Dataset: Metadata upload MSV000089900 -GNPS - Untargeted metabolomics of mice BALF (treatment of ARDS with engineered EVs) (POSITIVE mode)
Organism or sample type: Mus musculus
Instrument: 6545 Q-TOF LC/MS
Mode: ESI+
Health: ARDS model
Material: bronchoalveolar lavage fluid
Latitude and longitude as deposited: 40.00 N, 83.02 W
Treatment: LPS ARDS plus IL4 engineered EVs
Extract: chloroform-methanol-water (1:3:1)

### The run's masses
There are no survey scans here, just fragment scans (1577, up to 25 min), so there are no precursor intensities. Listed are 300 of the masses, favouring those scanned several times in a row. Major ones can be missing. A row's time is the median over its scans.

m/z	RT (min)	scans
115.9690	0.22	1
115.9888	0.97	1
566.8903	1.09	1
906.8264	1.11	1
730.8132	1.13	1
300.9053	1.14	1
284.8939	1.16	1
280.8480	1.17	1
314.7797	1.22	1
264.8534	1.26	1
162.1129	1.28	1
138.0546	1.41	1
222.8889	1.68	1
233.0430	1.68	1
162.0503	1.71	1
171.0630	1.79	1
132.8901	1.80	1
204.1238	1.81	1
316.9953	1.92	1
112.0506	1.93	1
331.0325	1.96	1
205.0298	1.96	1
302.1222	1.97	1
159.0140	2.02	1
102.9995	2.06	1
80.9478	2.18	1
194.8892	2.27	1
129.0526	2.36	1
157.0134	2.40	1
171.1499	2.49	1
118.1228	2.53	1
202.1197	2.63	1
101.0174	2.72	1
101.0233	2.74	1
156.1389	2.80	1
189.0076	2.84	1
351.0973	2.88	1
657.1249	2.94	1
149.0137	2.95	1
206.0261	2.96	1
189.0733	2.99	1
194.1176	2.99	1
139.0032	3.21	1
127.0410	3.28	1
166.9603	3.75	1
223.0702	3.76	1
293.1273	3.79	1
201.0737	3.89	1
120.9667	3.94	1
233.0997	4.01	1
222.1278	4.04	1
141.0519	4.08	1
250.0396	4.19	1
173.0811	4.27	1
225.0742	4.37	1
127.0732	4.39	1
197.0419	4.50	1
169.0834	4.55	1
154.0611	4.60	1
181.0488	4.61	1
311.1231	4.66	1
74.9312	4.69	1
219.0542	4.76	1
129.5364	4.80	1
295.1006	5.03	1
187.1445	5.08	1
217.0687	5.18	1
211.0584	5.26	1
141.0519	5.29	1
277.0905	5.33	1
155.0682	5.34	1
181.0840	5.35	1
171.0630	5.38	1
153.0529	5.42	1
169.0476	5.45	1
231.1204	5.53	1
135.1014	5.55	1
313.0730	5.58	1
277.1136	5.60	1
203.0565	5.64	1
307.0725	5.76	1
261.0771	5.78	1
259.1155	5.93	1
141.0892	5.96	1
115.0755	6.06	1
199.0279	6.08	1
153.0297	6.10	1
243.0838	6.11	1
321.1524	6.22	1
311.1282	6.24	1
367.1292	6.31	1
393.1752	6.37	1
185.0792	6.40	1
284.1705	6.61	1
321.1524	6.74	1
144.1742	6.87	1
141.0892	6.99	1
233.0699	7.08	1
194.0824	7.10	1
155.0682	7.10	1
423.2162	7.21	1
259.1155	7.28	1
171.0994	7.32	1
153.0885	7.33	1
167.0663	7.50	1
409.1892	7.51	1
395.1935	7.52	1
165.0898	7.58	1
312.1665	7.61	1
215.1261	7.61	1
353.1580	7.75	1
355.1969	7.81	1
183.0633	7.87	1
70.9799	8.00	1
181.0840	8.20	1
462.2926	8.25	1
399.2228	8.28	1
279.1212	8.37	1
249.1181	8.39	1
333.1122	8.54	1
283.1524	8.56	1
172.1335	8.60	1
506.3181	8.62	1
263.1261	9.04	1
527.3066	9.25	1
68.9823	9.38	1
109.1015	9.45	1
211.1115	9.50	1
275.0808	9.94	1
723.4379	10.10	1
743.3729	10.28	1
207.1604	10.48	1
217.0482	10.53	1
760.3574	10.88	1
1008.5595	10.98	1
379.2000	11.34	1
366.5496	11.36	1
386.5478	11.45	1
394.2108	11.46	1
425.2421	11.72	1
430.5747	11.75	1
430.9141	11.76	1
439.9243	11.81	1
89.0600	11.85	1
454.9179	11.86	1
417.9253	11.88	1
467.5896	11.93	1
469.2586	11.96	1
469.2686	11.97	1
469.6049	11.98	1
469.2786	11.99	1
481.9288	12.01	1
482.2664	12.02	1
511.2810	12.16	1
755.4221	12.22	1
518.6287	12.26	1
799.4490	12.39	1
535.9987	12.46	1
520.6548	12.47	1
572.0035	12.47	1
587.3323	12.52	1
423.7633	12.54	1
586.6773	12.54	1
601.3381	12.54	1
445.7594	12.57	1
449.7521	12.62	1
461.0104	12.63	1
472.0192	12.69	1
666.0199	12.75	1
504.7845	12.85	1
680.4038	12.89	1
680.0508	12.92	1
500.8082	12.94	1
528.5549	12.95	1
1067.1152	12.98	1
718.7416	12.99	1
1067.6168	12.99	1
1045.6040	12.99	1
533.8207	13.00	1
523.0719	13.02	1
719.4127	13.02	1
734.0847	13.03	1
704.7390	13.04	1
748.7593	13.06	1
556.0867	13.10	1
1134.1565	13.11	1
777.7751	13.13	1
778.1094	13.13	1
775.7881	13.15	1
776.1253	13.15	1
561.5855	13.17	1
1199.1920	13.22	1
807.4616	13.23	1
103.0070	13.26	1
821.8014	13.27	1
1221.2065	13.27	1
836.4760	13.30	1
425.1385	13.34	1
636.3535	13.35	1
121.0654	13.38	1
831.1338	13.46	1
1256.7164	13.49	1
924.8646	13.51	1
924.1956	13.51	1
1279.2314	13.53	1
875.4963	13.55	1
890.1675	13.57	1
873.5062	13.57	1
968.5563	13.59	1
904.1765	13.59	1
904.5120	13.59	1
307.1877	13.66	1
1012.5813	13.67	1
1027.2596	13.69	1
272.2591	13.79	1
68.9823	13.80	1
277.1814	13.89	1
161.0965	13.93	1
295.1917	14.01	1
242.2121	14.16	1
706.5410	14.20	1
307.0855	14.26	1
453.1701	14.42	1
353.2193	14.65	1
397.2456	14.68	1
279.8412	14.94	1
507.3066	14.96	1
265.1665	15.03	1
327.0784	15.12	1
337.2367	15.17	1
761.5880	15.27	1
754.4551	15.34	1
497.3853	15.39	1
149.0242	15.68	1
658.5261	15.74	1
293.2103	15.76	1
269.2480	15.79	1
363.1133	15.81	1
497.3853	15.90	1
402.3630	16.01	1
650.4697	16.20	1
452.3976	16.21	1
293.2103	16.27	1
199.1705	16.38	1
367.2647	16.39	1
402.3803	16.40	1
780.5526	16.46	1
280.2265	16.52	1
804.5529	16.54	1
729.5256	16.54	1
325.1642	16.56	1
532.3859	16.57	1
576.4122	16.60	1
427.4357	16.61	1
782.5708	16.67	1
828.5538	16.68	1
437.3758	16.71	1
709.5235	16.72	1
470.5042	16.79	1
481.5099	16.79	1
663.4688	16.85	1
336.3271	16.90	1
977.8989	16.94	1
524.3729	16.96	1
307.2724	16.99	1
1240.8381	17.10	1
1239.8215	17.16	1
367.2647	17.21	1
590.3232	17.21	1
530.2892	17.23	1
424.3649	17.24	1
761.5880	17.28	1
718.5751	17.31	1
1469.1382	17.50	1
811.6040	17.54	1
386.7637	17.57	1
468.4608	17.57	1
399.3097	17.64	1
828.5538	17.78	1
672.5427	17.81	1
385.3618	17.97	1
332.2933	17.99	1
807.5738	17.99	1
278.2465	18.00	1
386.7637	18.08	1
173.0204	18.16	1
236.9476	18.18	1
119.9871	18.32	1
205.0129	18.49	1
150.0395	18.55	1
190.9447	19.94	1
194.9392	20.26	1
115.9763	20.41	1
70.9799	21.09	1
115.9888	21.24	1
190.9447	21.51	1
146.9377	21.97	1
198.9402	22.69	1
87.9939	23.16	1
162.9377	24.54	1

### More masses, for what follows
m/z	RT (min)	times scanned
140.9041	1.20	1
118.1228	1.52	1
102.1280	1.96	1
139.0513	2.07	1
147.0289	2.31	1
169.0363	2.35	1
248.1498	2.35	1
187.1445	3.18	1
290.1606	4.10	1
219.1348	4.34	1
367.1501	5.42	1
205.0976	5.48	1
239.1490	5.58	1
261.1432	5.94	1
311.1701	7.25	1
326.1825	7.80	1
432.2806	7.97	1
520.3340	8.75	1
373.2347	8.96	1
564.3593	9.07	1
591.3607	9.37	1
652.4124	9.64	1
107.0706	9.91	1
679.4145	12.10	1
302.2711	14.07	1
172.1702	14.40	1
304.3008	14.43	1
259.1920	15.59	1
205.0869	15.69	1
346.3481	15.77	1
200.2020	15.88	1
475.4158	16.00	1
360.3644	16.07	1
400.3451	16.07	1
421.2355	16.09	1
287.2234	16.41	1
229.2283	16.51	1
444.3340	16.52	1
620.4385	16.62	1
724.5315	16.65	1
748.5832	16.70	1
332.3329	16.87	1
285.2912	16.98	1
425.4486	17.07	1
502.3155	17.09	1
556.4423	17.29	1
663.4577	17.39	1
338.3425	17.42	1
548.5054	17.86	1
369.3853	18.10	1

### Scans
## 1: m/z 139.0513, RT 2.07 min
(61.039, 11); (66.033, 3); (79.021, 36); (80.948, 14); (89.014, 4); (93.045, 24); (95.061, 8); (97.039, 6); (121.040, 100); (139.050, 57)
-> Likely Urocanic acid, O=C(O)C=Cc1cnc[nH]1 (C6H6N2O2, [M+H]+).
Possible structures for C6H6N2O2 [M+H]+ (probability):
  0.82 Urocanic acid, O=C(O)C=Cc1cnc[nH]1
  0.18 something else
Peak formulas, by exact mass:
  139.050: C6H7N2O2+ (precursor)
  121.040: C6H5N2O+ (loss of H2O)
  97.039: C4H5N2O+ (loss of C2H2O)
  95.061: C5H7N2+ (loss of CO2)
  93.045: C5H5N2+ (loss of CH2O2)

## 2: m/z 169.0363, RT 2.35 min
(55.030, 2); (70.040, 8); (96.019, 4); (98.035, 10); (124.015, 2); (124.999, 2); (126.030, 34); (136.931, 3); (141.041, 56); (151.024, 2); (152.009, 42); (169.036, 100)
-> C5H4N4O3, seen as [M+H]+. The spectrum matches Uric acid, O=c1[nH]c(=O)c2[nH]c(=O)[nH]c2[nH]1 (MSI level 2). Class: Imidazopyrimidines.
Peak formulas, by exact mass:
  169.036: C5H5N4O3+ (precursor)
  151.024: C5H3N4O2+ (loss of H2O)
  141.041: C4H5N4O2+ (loss of CO)
  126.030: C4H4N3O2+ (loss of HNCO)
  124.015: C4H2N3O2+ (loss of CH3NO)
  98.035: C3H4N3O+ (loss of C2HNO2)
  96.019: C3H2N3O+ (loss of C2H3NO2)

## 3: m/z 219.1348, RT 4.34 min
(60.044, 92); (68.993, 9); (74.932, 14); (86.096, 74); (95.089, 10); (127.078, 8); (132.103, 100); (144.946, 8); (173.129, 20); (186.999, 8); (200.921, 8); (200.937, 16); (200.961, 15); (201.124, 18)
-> [M+H]+ of C9H18N2O4; a weak lead is Serylleucine, CC(C)CC(NC(=O)C(N)CO)C(=O)O or something close to it. Likely class: Carboxylic acids and derivatives. A better scan would help confirm this.
Possible structures for C9H18N2O4 [M+H]+ (probability):
  0.35 Serylleucine, CC(C)CC(NC(=O)C(N)CO)C(=O)O
  0.03 CCC(C)C(NC(=O)CNCO)C(=O)O (in silico)
  0.62 something else
Peak formulas, by exact mass:
  201.124: C9H17N2O3+ (loss of H2O)
  173.129: C8H17N2O2+ (loss of CH2O2)
  132.103: C6H14NO2+ (loss of C3H5NO2)
  86.096: C5H12N+ (loss of C4H7NO4)
  60.044: C2H6NO+ (loss of C7H13NO3)

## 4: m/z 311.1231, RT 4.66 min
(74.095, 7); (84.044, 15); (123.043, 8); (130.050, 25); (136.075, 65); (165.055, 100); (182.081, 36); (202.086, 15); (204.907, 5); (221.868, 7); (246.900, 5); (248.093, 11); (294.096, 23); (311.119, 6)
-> [M+H]+ of C14H18N2O6. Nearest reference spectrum Glutamyltyrosine, NC(CCC(O)=NC(Cc1ccc(O)cc1)C(=O)O)C(=O)O; the fit is partial, so an isomer is as likely. Compound class: Organic acids and derivatives / Carboxylic acids and derivatives.
Peak formulas, by exact mass:
  294.096: C14H16NO6+ (loss of NH3)
  248.093: C13H14NO4+ (loss of CH5NO2)
  202.086: C12H12NO2+ (loss of C2H7NO4)
  182.081: C9H12NO3+ (loss of C5H7NO3)
  165.055: C9H9O3+ (loss of C5H10N2O3)
  136.075: C8H10NO+ (loss of C6H9NO5)
  130.050: C5H8NO3+ (loss of C9H11NO3)
  123.043: C7H7O2+ (loss of C7H12N2O4)
  84.044: C4H6NO+

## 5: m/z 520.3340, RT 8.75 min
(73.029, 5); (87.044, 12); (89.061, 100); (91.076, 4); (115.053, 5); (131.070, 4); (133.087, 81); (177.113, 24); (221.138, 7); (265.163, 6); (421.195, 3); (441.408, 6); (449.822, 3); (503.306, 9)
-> Formula C22H46O12, ion [M+NH4]+. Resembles undecaethylene glycol (OCCOCCOCCOCCOCCOCCOCCOCCOCCOCCOCCO) but not peak for peak; possibly an isomer. Class: Organic oxygen compounds / Organooxygen compounds.
Peak formulas, by exact mass:
  503.306: C22H47O12+ (loss of NH3)
  221.138: C10H21O5+
  177.113: C8H17O4+
  133.087: C6H13O3+
  131.070: C6H11O3+
  89.061: C4H9O2+
  87.044: C4H7O2+

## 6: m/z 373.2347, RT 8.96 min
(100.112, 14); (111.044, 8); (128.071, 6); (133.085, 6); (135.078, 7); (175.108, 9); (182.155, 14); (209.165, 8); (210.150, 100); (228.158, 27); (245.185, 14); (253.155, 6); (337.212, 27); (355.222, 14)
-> Tentatively O=C(O)CCCCC(=O)NCCCCCCNC(=O)CCCCC(=O)O (C18H32N2O6, [M+H]+).
Possible structures for C18H32N2O6 [M+H]+ (probability):
  0.65 O=C(O)CCCCC(=O)NCCCCCCNC(=O)CCCCC(=O)O
  0.04 CC1(C)OC(=O)N(CCCCCCN2C(=O)OC(C)(C)C2(C)O)C1(C)O
  0.31 something else
Peak formulas, by exact mass:
  355.222: C18H31N2O5+ (loss of H2O)
  337.212: C18H29N2O4+ (loss of 2 H2O)
  253.155: C13H21N2O3+ (loss of C5H12O3)
  245.185: C12H25N2O3+ (loss of C6H8O3)
  228.158: C12H22NO3+ (loss of C6H11NO3)
  210.150: C12H20NO2+ (loss of C6H13NO4)
  209.165: C12H21N2O+ (loss of C6H12O5)
  182.155: C11H20NO+ (loss of C7H13NO5)
  175.108: C7H15N2O3+ (loss of C11H18O3)
  135.078: C4H11N2O3+
  133.085: C6H13O3+
  128.071: C6H10NO2+
  111.044: C6H7O2+
  100.112: C6H14N+

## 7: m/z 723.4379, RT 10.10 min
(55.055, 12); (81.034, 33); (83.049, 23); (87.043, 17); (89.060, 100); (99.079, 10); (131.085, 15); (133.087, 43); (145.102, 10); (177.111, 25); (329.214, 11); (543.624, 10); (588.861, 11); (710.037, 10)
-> Likely HO-PEG16-OH, OCCOCCOCCOCCOCCOCCOCCOCCOCCOCCOCCOCCOCCOCCOCCOCCO (C32H66O17, [M+H]+).
Possible structures for C32H66O17 [M+H]+ (probability):
  0.83 HO-PEG16-OH, OCCOCCOCCOCCOCCOCCOCCOCCOCCOCCOCCOCCOCCOCCOCCOCCO
  0.17 something else
Peak formulas, by exact mass:
  329.214: C21H29O3+
  177.111: C8H17O4+ (*CCOCCOCCOCCO)
  145.102: C11H13+
  133.087: C6H13O3+ (*CCOCCOCCO)
  131.085: C10H11+
  99.079: C6H11O+
  89.060: C4H9O2+ (*CCOCCO)
  87.043: C4H7O2+
  83.049: C5H7O+
  81.034: C5H5O+
  55.055: C4H7+

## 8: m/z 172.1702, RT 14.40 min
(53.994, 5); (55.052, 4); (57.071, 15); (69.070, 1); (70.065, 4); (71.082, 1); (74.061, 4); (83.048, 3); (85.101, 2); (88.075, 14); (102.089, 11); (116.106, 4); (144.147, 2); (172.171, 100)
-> Likely Decanamide, CCCCCCCCCC(N)=O (C10H21NO, [M+H]+). Likely class: Fatty Acyls.
Possible structures for C10H21NO [M+H]+ (probability):
  0.71 Decanamide, CCCCCCCCCC(N)=O
  0.29 something else
Peak formulas, by exact mass:
  172.171: C10H22NO+ (precursor)
  116.106: C6H14NO+ (*CCCCCC(N)=O)
  88.075: C4H10NO+ (*CCCC(N)=O)
  85.101: C6H13+ (*CCCCCC)
  83.048: C5H7O+
  74.061: C3H8NO+ (loss of C7H14)
  70.065: C4H8N+ (loss of C6H14O)
  69.070: C5H9+ (loss of C5H13NO)
  57.071: C4H9+ (*CCCC)

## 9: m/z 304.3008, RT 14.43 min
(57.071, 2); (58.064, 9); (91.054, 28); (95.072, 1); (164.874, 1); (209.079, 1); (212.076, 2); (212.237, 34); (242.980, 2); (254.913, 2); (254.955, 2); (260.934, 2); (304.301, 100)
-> Benzododecinium, CCCCCCCCCCCC[N+](C)(C)Cc1ccccc1 or a close isomer (C21H38N, [M]+). Likely class: Benzene and substituted derivatives.
Peak formulas, by exact mass:
  304.301: C21H38N+ (precursor)
  212.237: C14H30N+ (loss of C7H8)
  91.054: C7H7+
  58.064: C3H8N+
  57.071: C4H9+

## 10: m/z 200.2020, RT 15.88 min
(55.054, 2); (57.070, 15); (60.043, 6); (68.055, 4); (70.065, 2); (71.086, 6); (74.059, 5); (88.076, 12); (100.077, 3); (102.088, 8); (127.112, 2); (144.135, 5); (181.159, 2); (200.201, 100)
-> Likely Dodecanamide, CCCCCCCCCCCC(N)=O or a close isomer (C12H25NO, [M+H]+). Likely class: Fatty Acyls.
Peak formulas, by exact mass:
  200.201: C12H26NO+ (precursor)
  127.112: C8H15O+ (loss of C4H11N)
  100.077: C5H10NO+ (loss of C7H16)
  88.076: C4H10NO+ (loss of C8H16)
  74.059: C3H8NO+ (loss of C9H18)
  71.086: C5H11+ (loss of C7H15NO)
  70.065: C4H8N+ (loss of C8H18O)
  60.043: C2H6NO+ (loss of C10H20)
  57.070: C4H9+ (loss of C8H17NO)
  55.054: C4H7+ (loss of C8H19NO)

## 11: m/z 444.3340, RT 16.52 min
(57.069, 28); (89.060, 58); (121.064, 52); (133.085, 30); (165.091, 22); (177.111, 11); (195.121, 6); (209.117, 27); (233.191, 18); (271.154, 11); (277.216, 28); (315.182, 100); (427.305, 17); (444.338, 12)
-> Likely CC(C)(C)CC(C)(C)c1ccc(OCCOCCOCCOCCOCCO)cc1 (C24H42O6, [M+NH4]+). Likely class: Benzene and substituted derivatives.
Possible structures for C24H42O6 [M+NH4]+ (probability):
  0.76 CC(C)(C)CC(C)(C)c1ccc(OCCOCCOCCOCCOCCO)cc1
  0.24 something else
Peak formulas, by exact mass:
  427.305: C24H43O6+ (loss of NH3)
  315.182: C16H27O6+ (*c1ccc(OCCOCCOCCOCCOCCO)cc1)
  271.154: C14H23O5+ (loss of C10H23NO)
  233.191: C16H25O+ (*CCOc1ccc(C(C)(C)CC(C)(C)C)cc1)
  209.117: C12H17O3+
  195.121: C8H19O5+ (*OCCOCCOCCOCCO)
  165.091: C10H13O2+
  121.064: C8H9O+
  57.069: C4H9+ (*C(C)(C)C)

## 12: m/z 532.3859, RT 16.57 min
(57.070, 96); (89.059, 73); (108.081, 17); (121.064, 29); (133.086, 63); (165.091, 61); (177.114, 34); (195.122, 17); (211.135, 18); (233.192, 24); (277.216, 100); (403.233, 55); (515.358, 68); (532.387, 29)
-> Likely CC(C)(C)CC(C)(C)c1ccc(OCCOCCOCCOCCOCCOCCOCCO)cc1 (C28H50O8, [M+NH4]+). Likely class: Benzene and substituted derivatives.
Possible structures for C28H50O8 [M+NH4]+ (probability):
  0.77 CC(C)(C)CC(C)(C)c1ccc(OCCOCCOCCOCCOCCOCCOCCO)cc1
  0.23 something else
Peak formulas, by exact mass:
  532.387: C28H54NO8+ (precursor)
  515.358: C28H51O8+ (loss of NH3)
  403.233: C20H35O8+ (*c1ccc(OCCOCCOCCOCCOCCOCCOCCO)cc1)
  277.216: C18H29O2+ (*CCOCCOc1ccc(C(C)(C)CC(C)(C)C)cc1)
  233.192: C16H25O+ (*CCOc1ccc(C(C)(C)CC(C)(C)C)cc1)
  195.122: C8H19O5+ (*OCCOCCOCCOCCO)
  165.091: C10H13O2+
  121.064: C8H9O+
  57.070: C4H9+ (*C(C)(C)C)

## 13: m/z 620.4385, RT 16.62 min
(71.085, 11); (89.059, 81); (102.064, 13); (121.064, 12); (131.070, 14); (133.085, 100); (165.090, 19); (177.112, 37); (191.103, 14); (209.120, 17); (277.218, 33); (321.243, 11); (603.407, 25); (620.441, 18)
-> [M+NH4]+ of C32H58O10; a weak lead is CCCCCCCCc1ccc(OCCOCCOCCOCCOCCOCCOCCOCCOCCO)cc1 or something close to it. Likely class: Benzene and substituted derivatives.
Peak formulas, by exact mass:
  620.441: C32H62NO10+ (precursor)
  603.407: C32H59O10+ (loss of NH3)
  321.243: C20H33O3+
  277.218: C18H29O2+
  177.112: C8H17O4+
  165.090: C10H13O2+
  133.085: C6H13O3+
  131.070: C6H11O3+
  121.064: C8H9O+
  89.059: C4H9O2+
  71.085: C5H11+

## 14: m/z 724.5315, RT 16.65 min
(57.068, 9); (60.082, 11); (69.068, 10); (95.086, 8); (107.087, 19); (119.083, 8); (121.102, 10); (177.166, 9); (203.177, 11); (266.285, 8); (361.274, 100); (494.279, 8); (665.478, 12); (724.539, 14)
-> A weak lead: PE O-36:5, C41H74NO7P, [M+H]+.
Peak formulas, by exact mass:
  361.274: C23H37O3+
  266.285: C18H36N+
  203.177: C15H23+
  177.166: C13H21+
  121.102: C9H13+
  107.087: C8H11+
  95.086: C7H11+
  60.082: C3H10N+
  57.068: C4H9+

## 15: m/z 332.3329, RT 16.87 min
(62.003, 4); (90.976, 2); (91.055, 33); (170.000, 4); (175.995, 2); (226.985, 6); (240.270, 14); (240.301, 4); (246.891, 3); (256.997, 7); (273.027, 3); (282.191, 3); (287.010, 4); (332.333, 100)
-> [M]+ of C23H42N; a weak lead is Benzyl-dimethyl-tetradecylammonium, CCCCCCCCCCCCCC[N+](C)(C)Cc1ccccc1 or something close to it. Likely class: Benzene and substituted derivatives.
Possible structures for C23H42N [M]+ (probability):
  0.39 Benzyl-dimethyl-tetradecylammonium, CCCCCCCCCCCCCC[N+](C)(C)Cc1ccccc1
  0.61 something else
Peak formulas, by exact mass:
  332.333: C23H42N+ (precursor)
  240.270: C16H34N+ (loss of C7H8)
  91.055: C7H7+

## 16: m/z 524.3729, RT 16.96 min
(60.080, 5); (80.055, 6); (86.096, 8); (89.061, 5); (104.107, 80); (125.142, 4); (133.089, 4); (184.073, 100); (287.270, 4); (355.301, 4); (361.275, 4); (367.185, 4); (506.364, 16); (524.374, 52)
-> Level 3: LPC 18:0 | C26H54NO7P | [M+H]+.
Peak formulas, by exact mass:
  524.374: C26H55NO7P+ (precursor)
  506.364: C26H53NO6P+ (loss of H2O)
  367.185: C16H32O7P+ (loss of C10H23N)
  287.270: C21H35+
  184.073: C5H15NO4P+
  104.107: C5H14NO+
  86.096: C5H12N+
  60.080: C3H10N+

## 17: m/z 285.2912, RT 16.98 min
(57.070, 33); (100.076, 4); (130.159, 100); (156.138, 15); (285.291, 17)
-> Likely 1,1,3,3-Tetrabutylurea, CCCCN(CCCC)C(O)=[N+](CCCC)CCCC (C17H36N2O, [M+H]+).
Possible structures for C17H37N2O [M+H]+ (probability):
  0.72 1,1,3,3-Tetrabutylurea, CCCCN(CCCC)C(O)=[N+](CCCC)CCCC
  0.28 something else
Peak formulas, by exact mass:
  285.291: C17H37N2O+ (precursor)
  156.138: C9H18NO+ (loss of C8H19N)
  130.159: C8H20N+ (*N(CCCC)CCCC)
  100.076: C5H10NO+ (loss of C12H27N)
  57.070: C4H9+ (*CCCC)

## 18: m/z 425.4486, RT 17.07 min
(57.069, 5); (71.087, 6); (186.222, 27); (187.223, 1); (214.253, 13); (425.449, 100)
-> Likely 1-dodecyl-3-tetradecylurea, CCCCCCCCCCCCCCNC(=O)NCCCCCCCCCCCC or a close isomer (C27H56N2O, [M+H]+). Likely class: Organic carbonic acids and derivatives.
Peak formulas, by exact mass:
  425.449: C27H57N2O+ (precursor)
  214.253: C14H32N+
  186.222: C12H28N+
  71.087: C5H11+
  57.069: C4H9+

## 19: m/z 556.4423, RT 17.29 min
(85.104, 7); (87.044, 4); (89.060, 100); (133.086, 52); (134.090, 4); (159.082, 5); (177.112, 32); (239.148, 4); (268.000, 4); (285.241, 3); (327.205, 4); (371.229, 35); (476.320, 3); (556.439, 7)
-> Likely Octaethylene glycol monododecyl ether, CCCCCCCCCCCCOCCOCCOCCOCCOCCOCCOCCOCCO or a close isomer (C28H58O9, [M+NH4]+). Likely class: Organooxygen compounds.
Peak formulas, by exact mass:
  556.439: C28H62NO9+ (precursor)
  371.229: C16H35O9+ (loss of C12H27N)
  177.112: C8H17O4+
  159.082: C11H11O+
  133.086: C6H13O3+
  89.060: C4H9O2+

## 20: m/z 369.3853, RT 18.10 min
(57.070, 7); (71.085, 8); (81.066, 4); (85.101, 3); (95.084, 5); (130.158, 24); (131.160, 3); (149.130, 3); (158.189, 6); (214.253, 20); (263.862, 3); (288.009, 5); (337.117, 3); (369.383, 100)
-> [M+H]+ of C23H48N2O; a weak lead is 1-octyl-3-tetradecylurea, CCCCCCCCCCCCCCNC(=O)NCCCCCCCC or something close to it. Likely class: Organic carbonic acids and derivatives.
Possible structures for C23H48N2O [M+H]+ (probability):
  0.31 1-octyl-3-tetradecylurea, CCCCCCCCCCCCCCNC(=O)NCCCCCCCC
  0.69 something else
Peak formulas, by exact mass:
  369.383: C23H49N2O+ (precursor)
  214.253: C14H32N+ (loss of C9H17NO)
  158.189: C10H24N+
  130.158: C8H20N+
  95.084: C7H11+
  85.101: C6H13+
  71.085: C5H11+
  57.070: C4H9+

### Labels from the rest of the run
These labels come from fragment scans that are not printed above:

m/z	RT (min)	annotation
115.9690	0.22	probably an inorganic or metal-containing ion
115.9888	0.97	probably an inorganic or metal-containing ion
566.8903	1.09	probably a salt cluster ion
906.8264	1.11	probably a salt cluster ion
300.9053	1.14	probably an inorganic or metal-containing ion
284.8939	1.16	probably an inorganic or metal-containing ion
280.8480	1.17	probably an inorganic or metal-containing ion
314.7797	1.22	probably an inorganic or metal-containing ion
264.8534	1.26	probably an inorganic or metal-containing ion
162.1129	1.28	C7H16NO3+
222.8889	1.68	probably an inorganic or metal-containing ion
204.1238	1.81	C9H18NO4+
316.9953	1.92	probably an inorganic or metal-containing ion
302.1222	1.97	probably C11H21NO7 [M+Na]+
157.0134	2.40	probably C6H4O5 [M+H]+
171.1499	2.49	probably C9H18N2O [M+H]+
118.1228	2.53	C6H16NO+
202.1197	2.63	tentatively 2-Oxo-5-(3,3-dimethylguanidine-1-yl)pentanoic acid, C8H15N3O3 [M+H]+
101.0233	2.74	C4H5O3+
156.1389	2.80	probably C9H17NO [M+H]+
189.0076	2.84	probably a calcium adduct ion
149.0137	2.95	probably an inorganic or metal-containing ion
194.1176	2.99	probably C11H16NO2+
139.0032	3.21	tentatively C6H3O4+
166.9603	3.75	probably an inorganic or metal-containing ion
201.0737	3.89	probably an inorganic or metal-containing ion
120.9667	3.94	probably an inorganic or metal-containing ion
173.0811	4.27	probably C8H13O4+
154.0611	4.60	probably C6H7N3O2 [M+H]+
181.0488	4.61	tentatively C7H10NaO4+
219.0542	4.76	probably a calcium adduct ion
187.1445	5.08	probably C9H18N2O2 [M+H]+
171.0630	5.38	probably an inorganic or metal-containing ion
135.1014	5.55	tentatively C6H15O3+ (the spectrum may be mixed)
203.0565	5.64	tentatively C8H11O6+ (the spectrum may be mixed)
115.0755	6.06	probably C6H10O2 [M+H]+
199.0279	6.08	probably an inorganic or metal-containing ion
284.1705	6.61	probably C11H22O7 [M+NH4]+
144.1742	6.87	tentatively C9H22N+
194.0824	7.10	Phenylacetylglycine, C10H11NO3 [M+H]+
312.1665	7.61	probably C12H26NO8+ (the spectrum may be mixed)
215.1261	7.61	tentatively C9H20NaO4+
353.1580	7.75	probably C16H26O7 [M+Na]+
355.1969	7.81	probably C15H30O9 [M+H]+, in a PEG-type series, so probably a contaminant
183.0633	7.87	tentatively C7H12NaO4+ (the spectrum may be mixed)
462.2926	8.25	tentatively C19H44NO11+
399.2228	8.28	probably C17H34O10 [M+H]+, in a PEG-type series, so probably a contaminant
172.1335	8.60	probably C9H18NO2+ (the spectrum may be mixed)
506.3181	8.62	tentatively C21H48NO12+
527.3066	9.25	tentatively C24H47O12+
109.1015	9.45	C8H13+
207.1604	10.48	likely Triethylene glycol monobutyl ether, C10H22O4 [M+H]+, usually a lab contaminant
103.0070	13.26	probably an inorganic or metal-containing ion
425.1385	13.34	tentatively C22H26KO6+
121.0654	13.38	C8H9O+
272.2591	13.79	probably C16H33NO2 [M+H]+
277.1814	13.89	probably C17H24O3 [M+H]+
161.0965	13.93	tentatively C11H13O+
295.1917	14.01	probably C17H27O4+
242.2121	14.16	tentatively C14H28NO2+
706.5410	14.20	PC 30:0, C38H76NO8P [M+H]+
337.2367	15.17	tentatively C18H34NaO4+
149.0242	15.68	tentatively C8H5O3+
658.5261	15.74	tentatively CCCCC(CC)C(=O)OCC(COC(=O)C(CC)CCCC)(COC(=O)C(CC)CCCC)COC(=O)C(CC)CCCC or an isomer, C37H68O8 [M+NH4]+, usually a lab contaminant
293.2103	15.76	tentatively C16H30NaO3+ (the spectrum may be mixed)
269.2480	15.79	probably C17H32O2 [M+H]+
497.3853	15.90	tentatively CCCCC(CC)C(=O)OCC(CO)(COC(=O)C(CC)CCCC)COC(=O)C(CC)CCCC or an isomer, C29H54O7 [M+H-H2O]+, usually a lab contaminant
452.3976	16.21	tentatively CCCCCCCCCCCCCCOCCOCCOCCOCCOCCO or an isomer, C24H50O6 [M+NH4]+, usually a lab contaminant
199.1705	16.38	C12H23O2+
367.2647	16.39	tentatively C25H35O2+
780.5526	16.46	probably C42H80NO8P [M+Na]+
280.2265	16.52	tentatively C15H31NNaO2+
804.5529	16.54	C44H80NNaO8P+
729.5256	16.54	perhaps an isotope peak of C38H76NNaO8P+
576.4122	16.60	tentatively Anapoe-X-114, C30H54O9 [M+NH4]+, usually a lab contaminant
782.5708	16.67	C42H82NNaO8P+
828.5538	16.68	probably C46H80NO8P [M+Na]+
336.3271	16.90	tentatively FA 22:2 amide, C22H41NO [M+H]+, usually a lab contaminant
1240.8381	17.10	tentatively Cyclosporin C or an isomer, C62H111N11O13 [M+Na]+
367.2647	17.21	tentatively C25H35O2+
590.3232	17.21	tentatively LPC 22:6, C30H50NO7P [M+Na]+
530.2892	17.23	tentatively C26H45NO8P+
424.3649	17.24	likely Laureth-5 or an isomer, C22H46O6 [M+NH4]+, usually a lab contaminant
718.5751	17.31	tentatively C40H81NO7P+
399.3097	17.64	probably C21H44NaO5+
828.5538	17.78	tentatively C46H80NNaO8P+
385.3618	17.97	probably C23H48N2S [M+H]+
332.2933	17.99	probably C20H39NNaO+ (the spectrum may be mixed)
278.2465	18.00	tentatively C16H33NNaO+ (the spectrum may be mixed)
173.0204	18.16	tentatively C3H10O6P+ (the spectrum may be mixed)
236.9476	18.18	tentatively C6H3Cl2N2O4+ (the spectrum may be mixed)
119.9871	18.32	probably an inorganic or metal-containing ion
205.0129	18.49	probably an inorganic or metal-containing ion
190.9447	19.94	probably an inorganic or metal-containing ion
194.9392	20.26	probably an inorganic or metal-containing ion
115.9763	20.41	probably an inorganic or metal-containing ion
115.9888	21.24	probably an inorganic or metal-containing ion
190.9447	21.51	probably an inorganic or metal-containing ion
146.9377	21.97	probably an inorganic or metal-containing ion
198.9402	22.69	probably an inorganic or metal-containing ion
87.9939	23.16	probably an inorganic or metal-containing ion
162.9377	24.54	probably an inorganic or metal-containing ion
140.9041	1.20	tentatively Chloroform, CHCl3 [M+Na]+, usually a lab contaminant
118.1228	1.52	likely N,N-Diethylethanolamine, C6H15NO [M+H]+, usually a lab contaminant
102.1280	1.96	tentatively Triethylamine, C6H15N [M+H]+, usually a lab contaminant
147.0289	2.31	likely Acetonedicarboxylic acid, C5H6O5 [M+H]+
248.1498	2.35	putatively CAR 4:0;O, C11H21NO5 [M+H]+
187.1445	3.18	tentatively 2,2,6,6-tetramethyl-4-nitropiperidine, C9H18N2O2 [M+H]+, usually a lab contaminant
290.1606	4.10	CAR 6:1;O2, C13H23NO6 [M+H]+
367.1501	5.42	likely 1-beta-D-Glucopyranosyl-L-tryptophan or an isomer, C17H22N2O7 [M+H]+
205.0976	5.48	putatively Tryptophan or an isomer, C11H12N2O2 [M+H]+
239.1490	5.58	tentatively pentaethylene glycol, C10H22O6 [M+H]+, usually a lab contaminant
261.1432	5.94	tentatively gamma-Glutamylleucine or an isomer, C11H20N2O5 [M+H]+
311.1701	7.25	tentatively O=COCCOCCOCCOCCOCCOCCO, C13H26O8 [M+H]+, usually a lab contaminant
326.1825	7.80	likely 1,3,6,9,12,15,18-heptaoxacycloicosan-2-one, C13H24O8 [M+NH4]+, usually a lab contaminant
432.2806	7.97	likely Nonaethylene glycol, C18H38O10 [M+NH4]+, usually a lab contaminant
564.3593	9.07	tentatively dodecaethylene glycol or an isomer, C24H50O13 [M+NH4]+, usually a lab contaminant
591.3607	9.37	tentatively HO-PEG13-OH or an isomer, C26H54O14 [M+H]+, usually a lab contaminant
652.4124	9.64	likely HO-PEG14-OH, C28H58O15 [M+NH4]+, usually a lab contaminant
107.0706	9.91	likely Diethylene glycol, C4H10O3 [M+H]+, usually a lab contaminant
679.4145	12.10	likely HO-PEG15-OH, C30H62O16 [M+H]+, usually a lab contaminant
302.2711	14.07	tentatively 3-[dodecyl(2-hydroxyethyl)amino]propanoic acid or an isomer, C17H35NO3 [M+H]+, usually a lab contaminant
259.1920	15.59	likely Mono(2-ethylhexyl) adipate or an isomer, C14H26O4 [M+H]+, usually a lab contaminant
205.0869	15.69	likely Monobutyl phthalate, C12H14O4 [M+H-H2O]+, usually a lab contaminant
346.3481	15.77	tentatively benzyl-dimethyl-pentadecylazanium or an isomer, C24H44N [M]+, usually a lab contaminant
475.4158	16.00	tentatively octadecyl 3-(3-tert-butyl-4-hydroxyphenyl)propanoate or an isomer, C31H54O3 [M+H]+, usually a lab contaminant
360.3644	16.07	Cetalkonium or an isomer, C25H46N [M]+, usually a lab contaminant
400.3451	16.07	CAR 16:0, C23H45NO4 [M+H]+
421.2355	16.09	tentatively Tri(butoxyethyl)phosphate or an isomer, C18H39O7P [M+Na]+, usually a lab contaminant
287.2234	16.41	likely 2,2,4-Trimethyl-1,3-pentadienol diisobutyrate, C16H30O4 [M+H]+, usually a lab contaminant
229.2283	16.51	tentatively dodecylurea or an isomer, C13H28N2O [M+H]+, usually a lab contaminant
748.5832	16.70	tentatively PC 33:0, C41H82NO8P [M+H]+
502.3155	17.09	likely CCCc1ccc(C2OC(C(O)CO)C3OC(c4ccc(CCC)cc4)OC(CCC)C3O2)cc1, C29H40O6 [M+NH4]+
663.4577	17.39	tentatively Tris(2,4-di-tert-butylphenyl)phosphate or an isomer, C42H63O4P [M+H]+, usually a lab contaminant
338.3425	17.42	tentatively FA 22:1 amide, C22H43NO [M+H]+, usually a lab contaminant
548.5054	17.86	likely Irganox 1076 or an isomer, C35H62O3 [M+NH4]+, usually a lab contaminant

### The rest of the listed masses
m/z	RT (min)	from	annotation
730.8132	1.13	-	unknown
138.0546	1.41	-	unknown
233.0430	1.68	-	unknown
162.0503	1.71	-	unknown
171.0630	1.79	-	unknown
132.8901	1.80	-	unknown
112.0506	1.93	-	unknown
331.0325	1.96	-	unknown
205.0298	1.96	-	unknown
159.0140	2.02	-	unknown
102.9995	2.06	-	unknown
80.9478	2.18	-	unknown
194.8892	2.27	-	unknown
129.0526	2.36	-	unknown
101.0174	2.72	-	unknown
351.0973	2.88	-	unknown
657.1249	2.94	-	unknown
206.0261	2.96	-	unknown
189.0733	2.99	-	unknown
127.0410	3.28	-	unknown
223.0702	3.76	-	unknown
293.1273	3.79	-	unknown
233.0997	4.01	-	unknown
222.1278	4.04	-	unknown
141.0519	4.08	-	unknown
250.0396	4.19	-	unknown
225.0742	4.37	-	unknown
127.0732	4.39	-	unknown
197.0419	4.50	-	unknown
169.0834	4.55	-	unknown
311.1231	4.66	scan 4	tentatively Glutamyltyrosine or an isomer, C14H18N2O6 [M+H]+
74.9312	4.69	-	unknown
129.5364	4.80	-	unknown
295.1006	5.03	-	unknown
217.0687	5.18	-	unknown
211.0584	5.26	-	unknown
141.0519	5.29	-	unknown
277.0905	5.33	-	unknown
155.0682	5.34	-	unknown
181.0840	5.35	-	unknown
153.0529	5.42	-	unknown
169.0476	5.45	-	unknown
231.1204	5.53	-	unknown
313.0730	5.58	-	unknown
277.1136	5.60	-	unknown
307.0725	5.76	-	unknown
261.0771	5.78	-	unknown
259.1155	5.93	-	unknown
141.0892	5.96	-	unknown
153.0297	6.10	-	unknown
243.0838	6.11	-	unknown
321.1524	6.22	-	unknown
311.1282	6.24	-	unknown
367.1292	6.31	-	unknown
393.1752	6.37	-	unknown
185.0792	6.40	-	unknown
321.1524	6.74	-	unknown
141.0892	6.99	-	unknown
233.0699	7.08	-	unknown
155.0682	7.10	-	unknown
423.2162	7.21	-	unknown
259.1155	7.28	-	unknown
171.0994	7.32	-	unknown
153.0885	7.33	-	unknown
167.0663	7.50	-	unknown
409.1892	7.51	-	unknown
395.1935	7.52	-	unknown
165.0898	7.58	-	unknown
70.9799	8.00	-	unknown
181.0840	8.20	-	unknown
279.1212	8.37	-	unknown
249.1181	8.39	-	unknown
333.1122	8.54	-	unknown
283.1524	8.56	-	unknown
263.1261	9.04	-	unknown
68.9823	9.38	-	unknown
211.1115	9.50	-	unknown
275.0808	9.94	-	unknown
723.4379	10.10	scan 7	likely HO-PEG16-OH, C32H66O17 [M+H]+, usually a lab contaminant
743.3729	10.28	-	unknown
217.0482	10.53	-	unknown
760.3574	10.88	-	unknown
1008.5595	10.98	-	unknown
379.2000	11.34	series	probably an ethoxylated polymer, one of a series with steps of C2H4O
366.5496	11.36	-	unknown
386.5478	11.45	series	probably an ethoxylated polymer, one of a series with steps of C2H4O
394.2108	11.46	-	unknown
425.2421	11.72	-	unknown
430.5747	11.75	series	probably an ethoxylated polymer, one of a series with steps of C2H4O
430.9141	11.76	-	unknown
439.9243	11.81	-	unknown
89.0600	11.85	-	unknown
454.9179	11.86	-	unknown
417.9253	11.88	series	probably an ethoxylated polymer, one of a series with steps of C2H4O
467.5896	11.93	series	probably an ethoxylated polymer, one of a series with steps of C2H4O
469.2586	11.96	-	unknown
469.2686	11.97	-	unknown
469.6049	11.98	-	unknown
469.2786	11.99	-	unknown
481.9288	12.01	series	probably an ethoxylated polymer, one of a series with steps of C2H4O
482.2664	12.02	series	probably an ethoxylated polymer, one of a series with steps of C2H4O
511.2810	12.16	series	probably an ethoxylated polymer, one of a series with steps of C2H4O
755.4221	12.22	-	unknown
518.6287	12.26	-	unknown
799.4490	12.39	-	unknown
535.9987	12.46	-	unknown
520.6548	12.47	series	probably an ethoxylated polymer, one of a series with steps of C2H4O
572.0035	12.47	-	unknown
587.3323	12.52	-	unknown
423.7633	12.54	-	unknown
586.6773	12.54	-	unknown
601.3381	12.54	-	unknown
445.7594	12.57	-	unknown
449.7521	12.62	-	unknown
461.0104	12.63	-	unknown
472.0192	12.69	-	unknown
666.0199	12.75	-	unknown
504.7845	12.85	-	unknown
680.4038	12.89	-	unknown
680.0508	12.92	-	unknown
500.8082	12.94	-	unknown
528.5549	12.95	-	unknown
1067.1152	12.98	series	probably an ethoxylated polymer, one of a series with steps of C2H4O
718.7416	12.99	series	probably an ethoxylated polymer, one of a series with steps of C2H4O
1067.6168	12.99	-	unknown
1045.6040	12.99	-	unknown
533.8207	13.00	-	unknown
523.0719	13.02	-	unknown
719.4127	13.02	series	probably an ethoxylated polymer, one of a series with steps of C2H4O
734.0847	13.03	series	probably an ethoxylated polymer, one of a series with steps of C2H4O
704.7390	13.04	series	probably an ethoxylated polymer, one of a series with steps of C2H4O
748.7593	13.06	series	probably an ethoxylated polymer, one of a series with steps of C2H4O
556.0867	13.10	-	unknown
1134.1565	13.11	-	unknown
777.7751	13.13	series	probably an ethoxylated polymer, one of a series with steps of C2H4O
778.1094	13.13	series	probably an ethoxylated polymer, one of a series with steps of C2H4O
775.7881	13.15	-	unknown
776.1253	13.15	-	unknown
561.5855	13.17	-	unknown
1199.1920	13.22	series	probably an ethoxylated polymer, one of a series with steps of C2H4O
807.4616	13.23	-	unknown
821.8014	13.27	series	probably an ethoxylated polymer, one of a series with steps of C2H4O
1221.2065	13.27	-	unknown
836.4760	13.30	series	probably an ethoxylated polymer, one of a series with steps of C2H4O
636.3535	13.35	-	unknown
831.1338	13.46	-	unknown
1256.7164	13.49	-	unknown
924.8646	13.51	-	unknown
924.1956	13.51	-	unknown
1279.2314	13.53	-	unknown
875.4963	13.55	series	probably an ethoxylated polymer, one of a series with steps of C2H4O
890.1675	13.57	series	probably an ethoxylated polymer, one of a series with steps of C2H4O
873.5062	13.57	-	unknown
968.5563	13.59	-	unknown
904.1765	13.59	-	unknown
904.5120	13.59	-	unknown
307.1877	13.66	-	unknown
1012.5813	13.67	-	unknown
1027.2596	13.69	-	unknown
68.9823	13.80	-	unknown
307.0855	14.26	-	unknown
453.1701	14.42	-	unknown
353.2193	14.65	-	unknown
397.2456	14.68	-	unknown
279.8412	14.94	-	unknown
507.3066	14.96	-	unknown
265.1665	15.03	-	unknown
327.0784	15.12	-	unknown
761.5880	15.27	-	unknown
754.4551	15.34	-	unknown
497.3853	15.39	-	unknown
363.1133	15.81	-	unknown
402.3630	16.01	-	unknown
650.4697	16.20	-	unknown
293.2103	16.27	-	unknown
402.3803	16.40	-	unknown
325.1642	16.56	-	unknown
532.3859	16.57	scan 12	likely CC(C)(C)CC(C)(C)c1ccc(OCCOCCOCCOCCOCCOCCOCCO)cc1, C28H50O8 [M+NH4]+, usually a lab contaminant
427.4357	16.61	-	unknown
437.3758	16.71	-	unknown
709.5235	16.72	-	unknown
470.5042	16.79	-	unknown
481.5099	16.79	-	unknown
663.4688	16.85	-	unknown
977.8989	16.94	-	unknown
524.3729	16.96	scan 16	LPC 18:0, C26H54NO7P [M+H]+
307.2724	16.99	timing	probably [M+Na]+ of the molecule that gives 285.2912 (likely 1,1,3,3-Tetrabutylurea), usually a lab contaminant
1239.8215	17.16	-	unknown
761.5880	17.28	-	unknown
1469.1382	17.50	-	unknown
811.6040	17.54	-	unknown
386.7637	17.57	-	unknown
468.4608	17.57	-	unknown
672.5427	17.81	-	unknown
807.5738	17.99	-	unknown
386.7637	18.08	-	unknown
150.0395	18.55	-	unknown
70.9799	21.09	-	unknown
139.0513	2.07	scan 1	likely Urocanic acid, C6H6N2O2 [M+H]+
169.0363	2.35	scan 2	putatively Uric acid, C5H4N4O3 [M+H]+
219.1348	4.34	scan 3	tentatively Serylleucine or an isomer, C9H18N2O4 [M+H]+
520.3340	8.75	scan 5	tentatively undecaethylene glycol or an isomer, C22H46O12 [M+NH4]+, usually a lab contaminant
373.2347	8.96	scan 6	tentatively O=C(O)CCCCC(=O)NCCCCCCNC(=O)CCCCC(=O)O, C18H32N2O6 [M+H]+, usually a lab contaminant
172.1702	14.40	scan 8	likely Decanamide, C10H21NO [M+H]+
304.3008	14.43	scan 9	Benzododecinium or an isomer, C21H38N [M]+, usually a lab contaminant
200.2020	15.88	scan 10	likely Dodecanamide or an isomer, C12H25NO [M+H]+, usually a lab contaminant
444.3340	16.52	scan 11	likely CC(C)(C)CC(C)(C)c1ccc(OCCOCCOCCOCCOCCO)cc1, C24H42O6 [M+NH4]+, usually a lab contaminant
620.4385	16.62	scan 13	tentatively CCCCCCCCc1ccc(OCCOCCOCCOCCOCCOCCOCCOCCOCCO)cc1 or an isomer, C32H58O10 [M+NH4]+, usually a lab contaminant
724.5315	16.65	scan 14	tentatively PE O-36:5, C41H74NO7P [M+H]+
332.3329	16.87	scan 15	tentatively Benzyl-dimethyl-tetradecylammonium or an isomer, C23H42N [M]+, usually a lab contaminant
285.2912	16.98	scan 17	likely 1,1,3,3-Tetrabutylurea, C17H36N2O [M+H]+, usually a lab contaminant
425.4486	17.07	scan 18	likely 1-dodecyl-3-tetradecylurea or an isomer, C27H56N2O [M+H]+, usually a lab contaminant
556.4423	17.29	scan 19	likely Octaethylene glycol monododecyl ether or an isomer, C28H58O9 [M+NH4]+, usually a lab contaminant
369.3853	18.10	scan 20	tentatively 1-octyl-3-tetradecylurea or an isomer, C23H48N2O [M+H]+, usually a lab contaminant

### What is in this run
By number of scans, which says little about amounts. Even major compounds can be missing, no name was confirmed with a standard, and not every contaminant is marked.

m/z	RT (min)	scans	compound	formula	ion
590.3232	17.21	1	tentatively LPC 22:6	C30H50NO7P	[M+Na]+
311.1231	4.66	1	tentatively Glutamyltyrosine or an isomer	C14H18N2O6	[M+H]+
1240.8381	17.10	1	tentatively Cyclosporin C or an isomer	C62H111N11O13	[M+Na]+
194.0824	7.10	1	Phenylacetylglycine	C10H11NO3	[M+H]+
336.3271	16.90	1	tentatively FA 22:2 amide, usually a lab contaminant	C22H41NO	[M+H]+
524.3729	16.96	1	LPC 18:0	C26H54NO7P	[M+H]+
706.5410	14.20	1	PC 30:0	C38H76NO8P	[M+H]+
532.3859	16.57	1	likely CC(C)(C)CC(C)(C)c1ccc(OCCOCCOCCOCCOCCOCCOCCO)cc1, usually a lab contaminant	C28H50O8	[M+NH4]+
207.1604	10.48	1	likely Triethylene glycol monobutyl ether, usually a lab contaminant	C10H22O4	[M+H]+
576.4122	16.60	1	tentatively Anapoe-X-114, usually a lab contaminant	C30H54O9	[M+NH4]+
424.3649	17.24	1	likely Laureth-5 or an isomer, usually a lab contaminant	C22H46O6	[M+NH4]+
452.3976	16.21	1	tentatively CCCCCCCCCCCCCCOCCOCCOCCOCCOCCO or an isomer, usually a lab contaminant	C24H50O6	[M+NH4]+
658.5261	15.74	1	tentatively CCCCC(CC)C(=O)OCC(COC(=O)C(CC)CCCC)(COC(=O)C(CC)CCCC)COC(=O)C(CC)CCCC or an isomer, usually a lab contaminant	C37H68O8	[M+NH4]+
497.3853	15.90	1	tentatively CCCCC(CC)C(=O)OCC(CO)(COC(=O)C(CC)CCCC)COC(=O)C(CC)CCCC or an isomer, usually a lab contaminant	C29H54O7	[M+H-H2O]+
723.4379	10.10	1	likely HO-PEG16-OH, usually a lab contaminant	C32H66O17	[M+H]+
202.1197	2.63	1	tentatively 2-Oxo-5-(3,3-dimethylguanidine-1-yl)pentanoic acid	C8H15N3O3	[M+H]+
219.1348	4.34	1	tentatively Serylleucine or an isomer	C9H18N2O4	[M+H]+
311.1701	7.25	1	tentatively O=COCCOCCOCCOCCOCCOCCO, usually a lab contaminant	C13H26O8	[M+H]+
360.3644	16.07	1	Cetalkonium or an isomer, usually a lab contaminant	C25H46N	[M]+
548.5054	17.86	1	likely Irganox 1076 or an isomer, usually a lab contaminant	C35H62O3	[M+NH4]+
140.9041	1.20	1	tentatively Chloroform, usually a lab contaminant	CHCl3	[M+Na]+
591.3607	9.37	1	tentatively HO-PEG13-OH or an isomer, usually a lab contaminant	C26H54O14	[M+H]+
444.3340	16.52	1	likely CC(C)(C)CC(C)(C)c1ccc(OCCOCCOCCOCCOCCO)cc1, usually a lab contaminant	C24H42O6	[M+NH4]+
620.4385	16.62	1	tentatively CCCCCCCCc1ccc(OCCOCCOCCOCCOCCOCCOCCOCCOCCO)cc1 or an isomer, usually a lab contaminant	C32H58O10	[M+NH4]+
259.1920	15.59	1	likely Mono(2-ethylhexyl) adipate or an isomer, usually a lab contaminant	C14H26O4	[M+H]+
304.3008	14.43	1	Benzododecinium or an isomer, usually a lab contaminant	C21H38N	[M]+
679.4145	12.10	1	likely HO-PEG15-OH, usually a lab contaminant	C30H62O16	[M+H]+
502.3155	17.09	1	likely CCCc1ccc(C2OC(C(O)CO)C3OC(c4ccc(CCC)cc4)OC(CCC)C3O2)cc1	C29H40O6	[M+NH4]+
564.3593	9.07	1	tentatively dodecaethylene glycol or an isomer, usually a lab contaminant	C24H50O13	[M+NH4]+
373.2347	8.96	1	tentatively O=C(O)CCCCC(=O)NCCCCCCNC(=O)CCCCC(=O)O, usually a lab contaminant	C18H32N2O6	[M+H]+
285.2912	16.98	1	likely 1,1,3,3-Tetrabutylurea, usually a lab contaminant	C17H36N2O	[M+H]+
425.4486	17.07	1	likely 1-dodecyl-3-tetradecylurea or an isomer, usually a lab contaminant	C27H56N2O	[M+H]+
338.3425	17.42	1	tentatively FA 22:1 amide, usually a lab contaminant	C22H43NO	[M+H]+
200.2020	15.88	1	likely Dodecanamide or an isomer, usually a lab contaminant	C12H25NO	[M+H]+
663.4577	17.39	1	tentatively Tris(2,4-di-tert-butylphenyl)phosphate or an isomer, usually a lab contaminant	C42H63O4P	[M+H]+
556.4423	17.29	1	likely Octaethylene glycol monododecyl ether or an isomer, usually a lab contaminant	C28H58O9	[M+NH4]+
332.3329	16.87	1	tentatively Benzyl-dimethyl-tetradecylammonium or an isomer, usually a lab contaminant	C23H42N	[M]+
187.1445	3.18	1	tentatively 2,2,6,6-tetramethyl-4-nitropiperidine, usually a lab contaminant	C9H18N2O2	[M+H]+
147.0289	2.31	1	likely Acetonedicarboxylic acid	C5H6O5	[M+H]+
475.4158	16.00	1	tentatively octadecyl 3-(3-tert-butyl-4-hydroxyphenyl)propanoate or an isomer, usually a lab contaminant	C31H54O3	[M+H]+
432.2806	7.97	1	likely Nonaethylene glycol, usually a lab contaminant	C18H38O10	[M+NH4]+
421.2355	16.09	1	tentatively Tri(butoxyethyl)phosphate or an isomer, usually a lab contaminant	C18H39O7P	[M+Na]+
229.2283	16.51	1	tentatively dodecylurea or an isomer, usually a lab contaminant	C13H28N2O	[M+H]+
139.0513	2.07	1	likely Urocanic acid	C6H6N2O2	[M+H]+
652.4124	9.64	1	likely HO-PEG14-OH, usually a lab contaminant	C28H58O15	[M+NH4]+
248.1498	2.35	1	putatively CAR 4:0;O	C11H21NO5	[M+H]+
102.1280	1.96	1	tentatively Triethylamine, usually a lab contaminant	C6H15N	[M+H]+
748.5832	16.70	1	tentatively PC 33:0	C41H82NO8P	[M+H]+
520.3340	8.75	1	tentatively undecaethylene glycol or an isomer, usually a lab contaminant	C22H46O12	[M+NH4]+
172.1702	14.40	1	likely Decanamide	C10H21NO	[M+H]+
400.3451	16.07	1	CAR 16:0	C23H45NO4	[M+H]+
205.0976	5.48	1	putatively Tryptophan or an isomer	C11H12N2O2	[M+H]+
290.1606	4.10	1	CAR 6:1;O2	C13H23NO6	[M+H]+
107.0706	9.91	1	likely Diethylene glycol, usually a lab contaminant	C4H10O3	[M+H]+
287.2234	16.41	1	likely 2,2,4-Trimethyl-1,3-pentadienol diisobutyrate, usually a lab contaminant	C16H30O4	[M+H]+
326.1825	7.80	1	likely 1,3,6,9,12,15,18-heptaoxacycloicosan-2-one, usually a lab contaminant	C13H24O8	[M+NH4]+
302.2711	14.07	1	tentatively 3-[dodecyl(2-hydroxyethyl)amino]propanoic acid or an isomer, usually a lab contaminant	C17H35NO3	[M+H]+
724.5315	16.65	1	tentatively PE O-36:5	C41H74NO7P	[M+H]+
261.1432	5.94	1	tentatively gamma-Glutamylleucine or an isomer	C11H20N2O5	[M+H]+
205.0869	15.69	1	likely Monobutyl phthalate, usually a lab contaminant	C12H14O4	[M+H-H2O]+
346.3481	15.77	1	tentatively benzyl-dimethyl-pentadecylazanium or an isomer, usually a lab contaminant	C24H44N	[M]+
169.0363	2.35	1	putatively Uric acid	C5H4N4O3	[M+H]+
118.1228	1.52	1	likely N,N-Diethylethanolamine, usually a lab contaminant	C6H15NO	[M+H]+
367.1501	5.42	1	likely 1-beta-D-Glucopyranosyl-L-tryptophan or an isomer	C17H22N2O7	[M+H]+
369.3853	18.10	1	tentatively 1-octyl-3-tetradecylurea or an isomer, usually a lab contaminant	C23H48N2O	[M+H]+
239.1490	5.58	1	tentatively pentaethylene glycol, usually a lab contaminant	C10H22O6	[M+H]+